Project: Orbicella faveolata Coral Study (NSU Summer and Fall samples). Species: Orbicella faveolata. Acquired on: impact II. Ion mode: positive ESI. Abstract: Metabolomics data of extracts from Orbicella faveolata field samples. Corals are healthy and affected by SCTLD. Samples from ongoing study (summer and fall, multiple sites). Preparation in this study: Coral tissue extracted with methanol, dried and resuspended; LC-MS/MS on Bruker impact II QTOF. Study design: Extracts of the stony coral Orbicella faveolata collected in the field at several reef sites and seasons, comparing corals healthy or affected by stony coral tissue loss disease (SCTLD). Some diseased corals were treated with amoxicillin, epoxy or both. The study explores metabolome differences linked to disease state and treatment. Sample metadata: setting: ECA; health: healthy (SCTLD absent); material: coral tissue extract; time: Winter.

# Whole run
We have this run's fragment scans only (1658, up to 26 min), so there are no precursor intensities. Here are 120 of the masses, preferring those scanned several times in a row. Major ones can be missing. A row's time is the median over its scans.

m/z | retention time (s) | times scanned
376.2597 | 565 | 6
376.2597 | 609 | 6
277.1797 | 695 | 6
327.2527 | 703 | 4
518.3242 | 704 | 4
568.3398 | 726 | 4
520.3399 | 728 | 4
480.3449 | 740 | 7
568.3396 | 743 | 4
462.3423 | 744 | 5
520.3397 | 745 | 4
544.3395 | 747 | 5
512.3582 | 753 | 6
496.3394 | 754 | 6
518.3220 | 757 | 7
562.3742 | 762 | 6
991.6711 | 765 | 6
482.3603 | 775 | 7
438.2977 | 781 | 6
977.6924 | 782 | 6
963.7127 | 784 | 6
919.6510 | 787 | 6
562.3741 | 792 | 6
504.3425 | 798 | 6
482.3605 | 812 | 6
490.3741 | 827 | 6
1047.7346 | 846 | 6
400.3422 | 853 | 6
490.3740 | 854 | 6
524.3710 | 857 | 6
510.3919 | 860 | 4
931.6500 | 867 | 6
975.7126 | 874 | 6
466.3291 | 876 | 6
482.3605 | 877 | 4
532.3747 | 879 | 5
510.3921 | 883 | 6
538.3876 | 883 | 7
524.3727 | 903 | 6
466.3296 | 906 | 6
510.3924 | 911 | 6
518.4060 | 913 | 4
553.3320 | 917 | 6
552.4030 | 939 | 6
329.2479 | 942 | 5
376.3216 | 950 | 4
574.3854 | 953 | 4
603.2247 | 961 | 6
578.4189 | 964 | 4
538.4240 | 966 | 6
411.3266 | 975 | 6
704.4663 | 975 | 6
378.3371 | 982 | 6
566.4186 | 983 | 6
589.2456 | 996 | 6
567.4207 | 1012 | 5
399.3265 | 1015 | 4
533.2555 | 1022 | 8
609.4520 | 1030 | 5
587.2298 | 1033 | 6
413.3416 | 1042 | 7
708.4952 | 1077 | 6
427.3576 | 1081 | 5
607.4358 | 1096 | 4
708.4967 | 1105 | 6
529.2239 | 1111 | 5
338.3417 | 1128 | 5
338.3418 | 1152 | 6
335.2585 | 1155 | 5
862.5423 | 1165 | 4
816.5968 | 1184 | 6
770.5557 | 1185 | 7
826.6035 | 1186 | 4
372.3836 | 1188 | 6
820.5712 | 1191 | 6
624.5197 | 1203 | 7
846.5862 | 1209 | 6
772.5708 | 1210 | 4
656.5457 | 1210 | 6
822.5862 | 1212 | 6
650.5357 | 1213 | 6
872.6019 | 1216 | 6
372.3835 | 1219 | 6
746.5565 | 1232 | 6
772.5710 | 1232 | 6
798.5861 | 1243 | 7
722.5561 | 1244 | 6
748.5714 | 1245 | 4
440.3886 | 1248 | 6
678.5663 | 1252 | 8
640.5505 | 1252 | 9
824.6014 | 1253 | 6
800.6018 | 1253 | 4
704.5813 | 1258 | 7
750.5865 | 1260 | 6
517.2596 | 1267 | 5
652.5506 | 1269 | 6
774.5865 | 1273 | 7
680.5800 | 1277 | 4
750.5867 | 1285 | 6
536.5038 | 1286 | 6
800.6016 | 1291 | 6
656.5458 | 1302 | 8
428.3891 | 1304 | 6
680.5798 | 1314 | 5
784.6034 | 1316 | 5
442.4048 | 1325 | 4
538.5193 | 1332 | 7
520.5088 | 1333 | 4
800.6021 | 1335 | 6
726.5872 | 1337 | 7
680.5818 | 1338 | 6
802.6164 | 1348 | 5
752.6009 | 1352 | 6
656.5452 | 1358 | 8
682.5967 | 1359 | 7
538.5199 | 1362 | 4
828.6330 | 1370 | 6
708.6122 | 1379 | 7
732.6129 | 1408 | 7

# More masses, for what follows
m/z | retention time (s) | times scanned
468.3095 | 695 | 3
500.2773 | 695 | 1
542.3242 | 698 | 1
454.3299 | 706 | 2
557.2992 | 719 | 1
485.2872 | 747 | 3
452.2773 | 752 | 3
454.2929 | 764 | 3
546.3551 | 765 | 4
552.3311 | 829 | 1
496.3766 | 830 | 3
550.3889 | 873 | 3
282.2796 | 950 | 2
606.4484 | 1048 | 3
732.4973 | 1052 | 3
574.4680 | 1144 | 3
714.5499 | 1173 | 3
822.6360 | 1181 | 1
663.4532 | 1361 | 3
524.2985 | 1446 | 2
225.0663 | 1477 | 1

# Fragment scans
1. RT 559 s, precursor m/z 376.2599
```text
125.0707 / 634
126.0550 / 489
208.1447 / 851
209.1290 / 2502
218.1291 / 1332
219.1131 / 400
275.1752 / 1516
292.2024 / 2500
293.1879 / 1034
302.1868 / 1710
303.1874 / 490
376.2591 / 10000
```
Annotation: [M+H]+ of C21H33N3O3, probably CC(C)(C)C(=O)Nc1cc(NC(=O)C(C)(C)C)cc(NC(=O)C(C)(C)C)c1.
Structure candidates for C21H33N3O3 [M+H]+, most likely first:
  CC(C)(C)C(=O)Nc1cc(NC(=O)C(C)(C)C)cc(NC(=O)C(C)(C)C)c1 0.71
  other 0.29
Assigned peaks:
  125.0707 C6H9N2O+
  126.0550 C6H8NO2+
  208.1447 C11H18N3O+ loss of C10H16O2
  209.1290 C11H17N2O2+ loss of C10H17NO
  218.1291 C12H16N3O+ loss of C9H18O2
  219.1131 C12H15N2O2+ loss of C9H19NO
  275.1752 C16H23N2O2+ (*c1cc(NC(=O)C(C)(C)C)cc(NC(=O)C(C)(C)C)c1)
  292.2024 C16H26N3O2+ (*Nc1cc(NC(=O)C(C)(C)C)cc(NC(=O)C(C)(C)C)c1)
  293.1879 C19H23N3+•
  302.1868 C17H24N3O2+ loss of C4H10O
  376.2591 precursor

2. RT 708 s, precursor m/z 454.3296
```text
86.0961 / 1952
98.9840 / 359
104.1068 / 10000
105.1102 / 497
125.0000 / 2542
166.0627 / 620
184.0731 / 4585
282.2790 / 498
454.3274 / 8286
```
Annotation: Likely the lipid LPC O-14:0 (C22H48NO6P, [M+H]+).
Assigned peaks:
  86.0961 C5H12N+
  104.1068 C5H14NO+
  125.0000 C2H6O4P+
  166.0627 C5H13NO3P+
  282.2790 C18H36NO+
  454.3274 precursor

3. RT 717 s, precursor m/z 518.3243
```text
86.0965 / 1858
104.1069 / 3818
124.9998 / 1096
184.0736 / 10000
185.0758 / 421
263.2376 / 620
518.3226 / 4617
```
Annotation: Lipid: LPC 18:3 (C26H48NO7P, [M+H]+). The chain is known only by its carbons and double bonds.
Assigned peaks:
  86.0965 C5H12N+
  104.1069 C5H14NO+
  124.9998 C2H6O4P+
  263.2376 C18H31O+
  518.3226 precursor

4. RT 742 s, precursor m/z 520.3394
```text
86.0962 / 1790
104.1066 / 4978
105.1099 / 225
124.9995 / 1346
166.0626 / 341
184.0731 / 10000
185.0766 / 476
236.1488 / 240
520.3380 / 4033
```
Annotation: [M+H]+ of LPC 18:2, C26H50NO7P (rule-based lipid annotation).
Assigned peaks:
  86.0962 C5H12N+
  104.1066 C5H14NO+
  124.9995 C2H6O4P+
  520.3380 precursor

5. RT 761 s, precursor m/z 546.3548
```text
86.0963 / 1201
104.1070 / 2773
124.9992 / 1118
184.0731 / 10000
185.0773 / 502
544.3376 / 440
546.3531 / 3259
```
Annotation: lysophosphatidylcholine; LPC 20:3; C28H52NO7P; [M+H]+.
Assigned peaks:
  86.0963 C5H12N+
  104.1070 C5H14NO+
  124.9992 C2H6O4P+
  546.3531 precursor

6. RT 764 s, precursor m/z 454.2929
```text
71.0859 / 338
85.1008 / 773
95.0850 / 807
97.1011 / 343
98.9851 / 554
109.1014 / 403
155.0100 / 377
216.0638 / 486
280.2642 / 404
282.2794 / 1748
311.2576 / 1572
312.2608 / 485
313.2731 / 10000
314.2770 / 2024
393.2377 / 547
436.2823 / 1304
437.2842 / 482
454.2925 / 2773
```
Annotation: [M+H]+ of LPE 16:0, C21H44NO7P (rule-based lipid annotation).
Assigned peaks:
  85.1008 C6H13+
  95.0850 C7H11+
  98.9851 H4O4P+
  109.1014 C8H13+
  216.0638 C5H15NO6P+
  280.2642 C18H34NO+
  282.2794 C18H36NO+ loss of C3H9O6P
  311.2576 C19H35O3+
  313.2731 C19H37O3+ loss of C2H8NO4P
  436.2823 C21H43NO6P+ loss of H2O
  454.2925 precursor

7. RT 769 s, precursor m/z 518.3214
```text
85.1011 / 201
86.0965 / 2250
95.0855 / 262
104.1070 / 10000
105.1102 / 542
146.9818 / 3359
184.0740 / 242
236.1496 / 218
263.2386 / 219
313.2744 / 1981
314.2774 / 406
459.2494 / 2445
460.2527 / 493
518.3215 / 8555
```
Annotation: C24H50NO7P, seen as [M+Na]+: LPC 16:0.
Assigned peaks:
  85.1011 C6H13+
  86.0965 C5H12N+
  95.0855 C7H11+
  104.1070 C5H14NO+
  146.9818 C2H5NaO4P+
  313.2744 C19H37O3+
  459.2494 C21H41NaO7P+ loss of C3H9N
  518.3215 precursor

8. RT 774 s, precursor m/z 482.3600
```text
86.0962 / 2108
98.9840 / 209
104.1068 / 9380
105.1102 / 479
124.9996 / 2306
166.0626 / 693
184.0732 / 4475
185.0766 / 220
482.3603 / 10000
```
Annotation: C24H52NO6P, seen as [M+H]+: LPC O-16:0.
Assigned peaks:
  86.0962 C5H12N+
  98.9840 H4O4P+
  104.1068 C5H14NO+
  124.9996 C2H6O4P+
  166.0626 C5H13NO3P+
  482.3603 precursor

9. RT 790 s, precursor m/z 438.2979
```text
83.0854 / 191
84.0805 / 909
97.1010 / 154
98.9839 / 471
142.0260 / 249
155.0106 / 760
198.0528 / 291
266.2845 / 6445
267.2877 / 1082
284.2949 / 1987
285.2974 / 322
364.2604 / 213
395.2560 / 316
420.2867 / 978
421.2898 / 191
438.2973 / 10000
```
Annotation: [M+H]+ of LPE O-16:1, C21H44NO6P; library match, given at the level the spectrum supports.
Assigned peaks:
  83.0854 C6H11+
  84.0805 C5H10N+
  97.1010 C7H13+
  98.9839 H4O4P+
  142.0260 C2H9NO4P+
  155.0106 C3H8O5P+
  198.0528 C5H13NO5P+
  266.2845 C18H36N+ loss of C3H9O6P
  284.2949 C18H38NO+ loss of C3H7O5P
  364.2604 C18H39NO4P+ loss of C3H6O2
  420.2867 C21H43NO5P+ loss of H2O
  438.2973 precursor

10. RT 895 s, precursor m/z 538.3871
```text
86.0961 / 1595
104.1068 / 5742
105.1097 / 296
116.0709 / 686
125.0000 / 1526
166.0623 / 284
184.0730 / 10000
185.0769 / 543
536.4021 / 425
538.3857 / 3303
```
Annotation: LPC 19:0, C27H56NO7P, [M+H]+; lysophosphatidylcholine by its class-specific fragments.
Assigned peaks:
  86.0961 C5H12N+
  104.1068 C5H14NO+
  116.0709 C5H10NO2+
  125.0000 C2H6O4P+
  538.3857 precursor

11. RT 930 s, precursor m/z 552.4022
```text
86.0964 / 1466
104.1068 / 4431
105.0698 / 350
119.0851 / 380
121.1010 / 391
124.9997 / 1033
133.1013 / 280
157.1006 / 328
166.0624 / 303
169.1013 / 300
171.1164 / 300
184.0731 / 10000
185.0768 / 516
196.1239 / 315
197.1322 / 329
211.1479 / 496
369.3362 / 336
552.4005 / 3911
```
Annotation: Fragments are those of a lysophosphatidylcholine. Mass fits LPC 20:0, C28H58NO7P, as [M+H]+.
Assigned peaks:
  86.0964 C5H12N+
  104.1068 C5H14NO+
  124.9997 C2H6O4P+
  211.1479 C16H19+
  552.4005 precursor

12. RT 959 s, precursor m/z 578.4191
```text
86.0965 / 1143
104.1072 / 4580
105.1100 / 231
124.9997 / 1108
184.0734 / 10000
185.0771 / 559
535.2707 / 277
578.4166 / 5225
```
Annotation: Level 3: LPC 22:1 | C30H60NO7P | [M+H]+.
Assigned peaks:
  86.0965 C5H12N+
  104.1072 C5H14NO+
  124.9997 C2H6O4P+
  578.4166 precursor

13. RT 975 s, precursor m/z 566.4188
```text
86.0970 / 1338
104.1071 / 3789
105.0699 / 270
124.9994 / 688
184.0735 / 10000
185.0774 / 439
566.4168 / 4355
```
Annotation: Lipid: LPC 21:0 (C29H60NO7P, [M+H]+).
Assigned peaks:
  86.0970 C5H12N+
  104.1071 C5H14NO+
  124.9994 C2H6O4P+
  566.4168 precursor

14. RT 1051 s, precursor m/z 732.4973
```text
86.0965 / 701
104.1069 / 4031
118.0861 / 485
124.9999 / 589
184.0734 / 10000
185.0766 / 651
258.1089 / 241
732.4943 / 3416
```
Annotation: Level 3: PC O-34:8 | C42H70NO7P | [M+H]+.
Assigned peaks:
  86.0965 C5H12N+
  104.1069 C5H14NO+
  118.0861 C5H12NO2+
  124.9999 C2H6O4P+
  732.4943 precursor

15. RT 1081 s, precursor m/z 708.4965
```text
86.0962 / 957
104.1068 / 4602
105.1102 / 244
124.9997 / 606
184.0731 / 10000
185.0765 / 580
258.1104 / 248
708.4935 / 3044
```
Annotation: [M+H]+ of PC O-32:6, C40H70NO7P (rule-based lipid annotation).
Assigned peaks:
  86.0962 C5H12N+
  104.1068 C5H14NO+
  124.9997 C2H6O4P+
  708.4935 precursor

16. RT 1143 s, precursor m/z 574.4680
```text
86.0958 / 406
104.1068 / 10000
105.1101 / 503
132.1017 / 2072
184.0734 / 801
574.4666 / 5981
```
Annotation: Tentatively CCCCCCCCCCCCCCCCCCCCCC(=O)OCC(O)COC(OCC[N+](C)(C)C)C(=O)[O-] or a related isomer (C32H63NO7, [M+H]+).
Assigned peaks:
  86.0958 C5H12N+
  104.1068 C5H14NO+
  132.1017 C6H14NO2+
  574.4666 precursor

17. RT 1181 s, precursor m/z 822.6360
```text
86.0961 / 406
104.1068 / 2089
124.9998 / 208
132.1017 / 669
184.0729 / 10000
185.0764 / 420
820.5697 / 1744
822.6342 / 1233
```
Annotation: ether phosphatidylcholine; PC O-40:5; C48H88NO7P; [M+H]+.
Assigned peaks:
  86.0961 C5H12N+
  104.1068 C5H14NO+
  132.1017 C6H14NO2+
  822.6342 precursor

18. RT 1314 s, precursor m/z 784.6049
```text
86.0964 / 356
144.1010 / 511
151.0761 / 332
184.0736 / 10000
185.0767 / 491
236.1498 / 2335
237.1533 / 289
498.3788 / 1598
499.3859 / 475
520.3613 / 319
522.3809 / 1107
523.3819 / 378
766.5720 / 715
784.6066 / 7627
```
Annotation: [M+H]+ of DGTS 38:6, C48H81NO7 (rule-based lipid annotation).
Assigned peaks:
  144.1010 C7H14NO2+
  236.1498 C10H22NO5+
  498.3788 C28H52NO6+
  522.3809 C30H52NO6+
  784.6066 precursor

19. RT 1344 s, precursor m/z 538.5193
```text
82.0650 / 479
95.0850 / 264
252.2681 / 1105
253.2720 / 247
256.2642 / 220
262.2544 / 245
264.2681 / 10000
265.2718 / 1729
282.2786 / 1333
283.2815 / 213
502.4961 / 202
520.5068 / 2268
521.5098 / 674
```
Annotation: [M+H]+ of Cer 18:1;O2/16:0, C34H67NO3 (rule-based lipid annotation).
Assigned peaks:
  82.0650 C5H8N+
  252.2681 C17H34N+
  264.2681 C18H34N+
  282.2786 C18H36NO+
  520.5068 C34H66NO2+ loss of H2O

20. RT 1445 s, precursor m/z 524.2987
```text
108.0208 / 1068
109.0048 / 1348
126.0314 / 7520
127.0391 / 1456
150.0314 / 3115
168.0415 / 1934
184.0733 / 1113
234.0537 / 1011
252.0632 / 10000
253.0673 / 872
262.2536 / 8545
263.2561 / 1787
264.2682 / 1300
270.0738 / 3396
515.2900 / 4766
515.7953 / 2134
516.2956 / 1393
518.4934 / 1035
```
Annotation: Tentatively the lipid PC 16:1;O (C24H46NO9P, [M+H]+). The call may need more than this one scan.
Assigned peaks:
  109.0048 C2H6O3P+
  126.0314 C2H9NO3P+
  127.0391 C6H7O3+
  150.0314 C4H9NO3P+
  168.0415 C4H11NO4P+
  234.0537 C8H13NO5P+
  252.0632 C8H15NO6P+
  262.2536 C18H32N+
  264.2682 C18H34N+
  270.0738 C8H17NO7P+

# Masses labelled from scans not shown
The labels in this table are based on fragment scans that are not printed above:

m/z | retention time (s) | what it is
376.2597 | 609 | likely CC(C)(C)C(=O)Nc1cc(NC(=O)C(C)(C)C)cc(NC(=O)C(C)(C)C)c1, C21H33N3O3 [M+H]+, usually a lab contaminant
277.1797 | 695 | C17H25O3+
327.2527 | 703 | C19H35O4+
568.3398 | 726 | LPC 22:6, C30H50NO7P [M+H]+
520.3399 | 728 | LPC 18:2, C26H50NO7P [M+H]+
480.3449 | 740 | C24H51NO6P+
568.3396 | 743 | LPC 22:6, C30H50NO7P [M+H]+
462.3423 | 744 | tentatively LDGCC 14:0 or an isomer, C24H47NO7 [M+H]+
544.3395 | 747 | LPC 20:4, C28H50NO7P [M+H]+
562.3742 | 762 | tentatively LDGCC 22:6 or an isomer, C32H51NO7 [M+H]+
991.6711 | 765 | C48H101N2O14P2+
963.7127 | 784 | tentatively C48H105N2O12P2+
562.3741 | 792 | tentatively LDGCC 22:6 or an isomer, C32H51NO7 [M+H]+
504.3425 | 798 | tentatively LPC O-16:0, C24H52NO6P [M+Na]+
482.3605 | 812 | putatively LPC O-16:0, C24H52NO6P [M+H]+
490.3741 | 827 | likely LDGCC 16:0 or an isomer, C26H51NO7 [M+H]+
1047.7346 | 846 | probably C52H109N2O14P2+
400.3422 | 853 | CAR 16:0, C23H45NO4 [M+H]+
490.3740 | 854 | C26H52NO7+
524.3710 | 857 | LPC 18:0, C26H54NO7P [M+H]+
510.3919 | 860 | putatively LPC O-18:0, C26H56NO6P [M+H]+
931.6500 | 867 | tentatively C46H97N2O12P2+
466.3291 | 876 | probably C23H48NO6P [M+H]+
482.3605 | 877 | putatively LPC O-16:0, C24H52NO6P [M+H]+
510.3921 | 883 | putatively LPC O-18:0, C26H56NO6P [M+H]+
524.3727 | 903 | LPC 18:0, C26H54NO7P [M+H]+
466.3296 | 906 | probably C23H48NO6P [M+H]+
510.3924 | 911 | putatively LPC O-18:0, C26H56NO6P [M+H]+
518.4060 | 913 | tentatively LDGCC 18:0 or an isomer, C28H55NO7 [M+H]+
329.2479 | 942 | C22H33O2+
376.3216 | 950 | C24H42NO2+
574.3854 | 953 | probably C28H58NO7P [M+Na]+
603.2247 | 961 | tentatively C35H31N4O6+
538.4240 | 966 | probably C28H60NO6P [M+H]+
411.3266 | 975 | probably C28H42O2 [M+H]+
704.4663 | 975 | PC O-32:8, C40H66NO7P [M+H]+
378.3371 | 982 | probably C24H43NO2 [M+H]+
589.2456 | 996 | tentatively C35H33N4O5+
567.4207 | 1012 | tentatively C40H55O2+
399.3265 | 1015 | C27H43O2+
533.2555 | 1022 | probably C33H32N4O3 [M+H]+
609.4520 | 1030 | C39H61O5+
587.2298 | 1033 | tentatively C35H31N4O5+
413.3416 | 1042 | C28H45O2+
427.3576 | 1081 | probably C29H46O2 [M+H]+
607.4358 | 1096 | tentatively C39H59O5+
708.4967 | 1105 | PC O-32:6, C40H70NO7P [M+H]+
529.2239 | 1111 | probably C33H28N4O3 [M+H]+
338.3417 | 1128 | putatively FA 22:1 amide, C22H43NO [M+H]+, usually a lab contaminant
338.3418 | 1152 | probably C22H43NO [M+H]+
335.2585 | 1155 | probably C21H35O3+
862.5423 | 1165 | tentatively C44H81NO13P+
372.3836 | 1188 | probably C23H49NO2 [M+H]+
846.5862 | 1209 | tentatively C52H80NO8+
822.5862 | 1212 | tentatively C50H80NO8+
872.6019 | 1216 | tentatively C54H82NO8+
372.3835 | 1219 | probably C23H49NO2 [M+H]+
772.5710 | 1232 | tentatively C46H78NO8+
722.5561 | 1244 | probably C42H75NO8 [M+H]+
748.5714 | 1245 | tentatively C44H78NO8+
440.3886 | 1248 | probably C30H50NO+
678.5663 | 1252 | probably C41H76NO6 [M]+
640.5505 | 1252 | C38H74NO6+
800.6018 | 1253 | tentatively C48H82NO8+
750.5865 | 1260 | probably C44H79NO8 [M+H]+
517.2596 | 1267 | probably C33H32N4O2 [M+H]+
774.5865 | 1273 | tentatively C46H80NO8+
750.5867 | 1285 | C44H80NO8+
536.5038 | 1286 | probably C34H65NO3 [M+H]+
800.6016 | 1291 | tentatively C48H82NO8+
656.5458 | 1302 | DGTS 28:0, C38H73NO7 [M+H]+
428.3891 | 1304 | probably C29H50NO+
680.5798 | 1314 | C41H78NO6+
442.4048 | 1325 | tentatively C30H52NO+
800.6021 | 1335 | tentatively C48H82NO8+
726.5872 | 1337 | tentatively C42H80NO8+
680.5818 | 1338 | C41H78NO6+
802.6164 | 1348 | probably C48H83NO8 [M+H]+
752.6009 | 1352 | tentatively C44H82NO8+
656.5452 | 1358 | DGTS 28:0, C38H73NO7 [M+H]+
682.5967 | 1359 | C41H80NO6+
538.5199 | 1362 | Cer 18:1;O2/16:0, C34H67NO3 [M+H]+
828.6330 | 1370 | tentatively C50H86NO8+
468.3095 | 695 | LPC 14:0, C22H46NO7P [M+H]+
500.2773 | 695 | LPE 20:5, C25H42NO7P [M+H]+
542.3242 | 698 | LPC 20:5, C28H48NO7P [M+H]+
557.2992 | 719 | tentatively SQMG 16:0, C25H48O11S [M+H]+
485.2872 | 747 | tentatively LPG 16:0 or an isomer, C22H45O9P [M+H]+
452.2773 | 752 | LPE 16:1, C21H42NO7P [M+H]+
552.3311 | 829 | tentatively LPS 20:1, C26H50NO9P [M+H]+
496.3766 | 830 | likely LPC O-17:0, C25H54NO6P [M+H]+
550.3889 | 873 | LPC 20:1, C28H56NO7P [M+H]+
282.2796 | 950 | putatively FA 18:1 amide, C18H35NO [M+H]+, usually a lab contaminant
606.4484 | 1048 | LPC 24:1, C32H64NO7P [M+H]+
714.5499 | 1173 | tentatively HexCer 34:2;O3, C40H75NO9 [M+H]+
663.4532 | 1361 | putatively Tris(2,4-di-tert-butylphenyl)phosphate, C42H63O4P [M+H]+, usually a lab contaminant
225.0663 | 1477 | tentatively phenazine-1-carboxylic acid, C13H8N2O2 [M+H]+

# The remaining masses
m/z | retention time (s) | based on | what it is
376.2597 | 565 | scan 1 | likely CC(C)(C)C(=O)Nc1cc(NC(=O)C(C)(C)C)cc(NC(=O)C(C)(C)C)c1, C21H33N3O3 [M+H]+, usually a lab contaminant
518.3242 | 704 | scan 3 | LPC 18:3, C26H48NO7P [M+H]+
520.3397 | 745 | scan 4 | LPC 18:2, C26H50NO7P [M+H]+
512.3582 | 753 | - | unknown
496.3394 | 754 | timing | probably [M+H]+ of the molecule that gives 518.3220 (putatively LPC 16:0)
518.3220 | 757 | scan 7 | putatively LPC 16:0, C24H50NO7P [M+Na]+
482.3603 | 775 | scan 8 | putatively LPC O-16:0, C24H52NO6P [M+H]+
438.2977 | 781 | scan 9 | putatively LPE O-16:1, C21H44NO6P [M+H]+
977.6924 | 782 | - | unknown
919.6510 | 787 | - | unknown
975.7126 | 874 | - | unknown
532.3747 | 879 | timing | probably [M+Na]+ of the molecule that gives 510.3921 (putatively LPC O-18:0)
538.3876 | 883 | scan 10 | LPC 19:0, C27H56NO7P [M+H]+
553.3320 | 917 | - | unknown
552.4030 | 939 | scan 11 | LPC 20:0, C28H58NO7P [M+H]+
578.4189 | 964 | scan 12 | LPC 22:1, C30H60NO7P [M+H]+
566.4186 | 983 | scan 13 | LPC 21:0, C29H60NO7P [M+H]+
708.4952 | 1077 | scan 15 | PC O-32:6, C40H70NO7P [M+H]+
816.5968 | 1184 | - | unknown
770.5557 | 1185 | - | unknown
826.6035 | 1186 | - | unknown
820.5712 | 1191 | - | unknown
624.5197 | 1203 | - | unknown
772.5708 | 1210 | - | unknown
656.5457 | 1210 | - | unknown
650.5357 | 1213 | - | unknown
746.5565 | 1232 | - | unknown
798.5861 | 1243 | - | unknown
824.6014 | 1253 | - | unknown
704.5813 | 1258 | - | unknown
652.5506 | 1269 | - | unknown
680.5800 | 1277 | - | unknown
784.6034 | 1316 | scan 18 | DGTS 38:6, C48H81NO7 [M+H]+
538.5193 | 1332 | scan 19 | Cer 18:1;O2/16:0, C34H67NO3 [M+H]+
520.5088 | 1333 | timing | probably [M+H-H2O]+ of the molecule that gives 538.5193 (Cer 18:1;O2/16:0)
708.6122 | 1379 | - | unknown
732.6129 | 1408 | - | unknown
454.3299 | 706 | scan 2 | likely LPC O-14:0, C22H48NO6P [M+H]+
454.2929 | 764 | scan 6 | LPE 16:0, C21H44NO7P [M+H]+
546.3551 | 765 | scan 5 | LPC 20:3, C28H52NO7P [M+H]+
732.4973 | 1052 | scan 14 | PC O-34:8, C42H70NO7P [M+H]+
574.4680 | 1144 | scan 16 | tentatively CCCCCCCCCCCCCCCCCCCCCC(=O)OCC(O)COC(OCC[N+](C)(C)C)C(=O)[O-] or an isomer, C32H63NO7 [M+H]+
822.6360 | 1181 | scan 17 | PC O-40:5, C48H88NO7P [M+H]+
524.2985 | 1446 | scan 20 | tentatively PC 16:1;O, C24H46NO9P [M+H]+

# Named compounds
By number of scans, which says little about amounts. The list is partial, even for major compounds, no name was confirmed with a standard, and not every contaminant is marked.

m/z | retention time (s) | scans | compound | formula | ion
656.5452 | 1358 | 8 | DGTS 28:0 | C38H73NO7 | [M+H]+
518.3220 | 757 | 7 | putatively LPC 16:0 | C24H50NO7P | [M+Na]+
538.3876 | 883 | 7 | LPC 19:0 | C27H56NO7P | [M+H]+
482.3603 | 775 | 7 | putatively LPC O-16:0 | C24H52NO6P | [M+H]+
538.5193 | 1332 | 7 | Cer 18:1;O2/16:0 | C34H67NO3 | [M+H]+
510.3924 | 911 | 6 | putatively LPC O-18:0 | C26H56NO6P | [M+H]+
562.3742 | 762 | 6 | tentatively LDGCC 22:6 or an isomer | C32H51NO7 | [M+H]+
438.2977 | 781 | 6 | putatively LPE O-16:1 | C21H44NO6P | [M+H]+
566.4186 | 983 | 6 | LPC 21:0 | C29H60NO7P | [M+H]+
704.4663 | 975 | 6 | PC O-32:8 | C40H66NO7P | [M+H]+
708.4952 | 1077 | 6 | PC O-32:6 | C40H70NO7P | [M+H]+
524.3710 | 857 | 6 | LPC 18:0 | C26H54NO7P | [M+H]+
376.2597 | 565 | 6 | likely CC(C)(C)C(=O)Nc1cc(NC(=O)C(C)(C)C)cc(NC(=O)C(C)(C)C)c1, usually a lab contaminant | C21H33N3O3 | [M+H]+
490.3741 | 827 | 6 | likely LDGCC 16:0 or an isomer | C26H51NO7 | [M+H]+
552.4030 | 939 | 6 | LPC 20:0 | C28H58NO7P | [M+H]+
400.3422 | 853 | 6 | CAR 16:0 | C23H45NO4 | [M+H]+
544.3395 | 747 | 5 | LPC 20:4 | C28H50NO7P | [M+H]+
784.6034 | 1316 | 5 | DGTS 38:6 | C48H81NO7 | [M+H]+
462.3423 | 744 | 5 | tentatively LDGCC 14:0 or an isomer | C24H47NO7 | [M+H]+
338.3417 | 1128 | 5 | putatively FA 22:1 amide, usually a lab contaminant | C22H43NO | [M+H]+
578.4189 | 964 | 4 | LPC 22:1 | C30H60NO7P | [M+H]+
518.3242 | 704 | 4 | LPC 18:3 | C26H48NO7P | [M+H]+
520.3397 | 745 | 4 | LPC 18:2 | C26H50NO7P | [M+H]+
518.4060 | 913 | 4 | tentatively LDGCC 18:0 or an isomer | C28H55NO7 | [M+H]+
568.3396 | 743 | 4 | LPC 22:6 | C30H50NO7P | [M+H]+
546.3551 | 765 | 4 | LPC 20:3 | C28H52NO7P | [M+H]+
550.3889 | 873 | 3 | LPC 20:1 | C28H56NO7P | [M+H]+
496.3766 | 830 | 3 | likely LPC O-17:0 | C25H54NO6P | [M+H]+
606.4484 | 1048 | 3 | LPC 24:1 | C32H64NO7P | [M+H]+
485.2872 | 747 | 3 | tentatively LPG 16:0 or an isomer | C22H45O9P | [M+H]+
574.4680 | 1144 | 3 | tentatively CCCCCCCCCCCCCCCCCCCCCC(=O)OCC(O)COC(OCC[N+](C)(C)C)C(=O)[O-] or an isomer | C32H63NO7 | [M+H]+
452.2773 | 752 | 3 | LPE 16:1 | C21H42NO7P | [M+H]+
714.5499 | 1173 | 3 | tentatively HexCer 34:2;O3 | C40H75NO9 | [M+H]+
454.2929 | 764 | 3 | LPE 16:0 | C21H44NO7P | [M+H]+
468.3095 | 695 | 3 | LPC 14:0 | C22H46NO7P | [M+H]+
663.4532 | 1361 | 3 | putatively Tris(2,4-di-tert-butylphenyl)phosphate, usually a lab contaminant | C42H63O4P | [M+H]+
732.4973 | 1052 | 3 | PC O-34:8 | C42H70NO7P | [M+H]+
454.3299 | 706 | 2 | likely LPC O-14:0 | C22H48NO6P | [M+H]+
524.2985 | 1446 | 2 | tentatively PC 16:1;O | C24H46NO9P | [M+H]+
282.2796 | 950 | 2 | putatively FA 18:1 amide, usually a lab contaminant | C18H35NO | [M+H]+
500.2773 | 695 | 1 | LPE 20:5 | C25H42NO7P | [M+H]+
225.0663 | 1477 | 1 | tentatively phenazine-1-carboxylic acid | C13H8N2O2 | [M+H]+
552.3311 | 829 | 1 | tentatively LPS 20:1 | C26H50NO9P | [M+H]+
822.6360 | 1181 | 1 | PC O-40:5 | C48H88NO7P | [M+H]+
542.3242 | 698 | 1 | LPC 20:5 | C28H48NO7P | [M+H]+
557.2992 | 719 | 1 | tentatively SQMG 16:0 | C25H48O11S | [M+H]+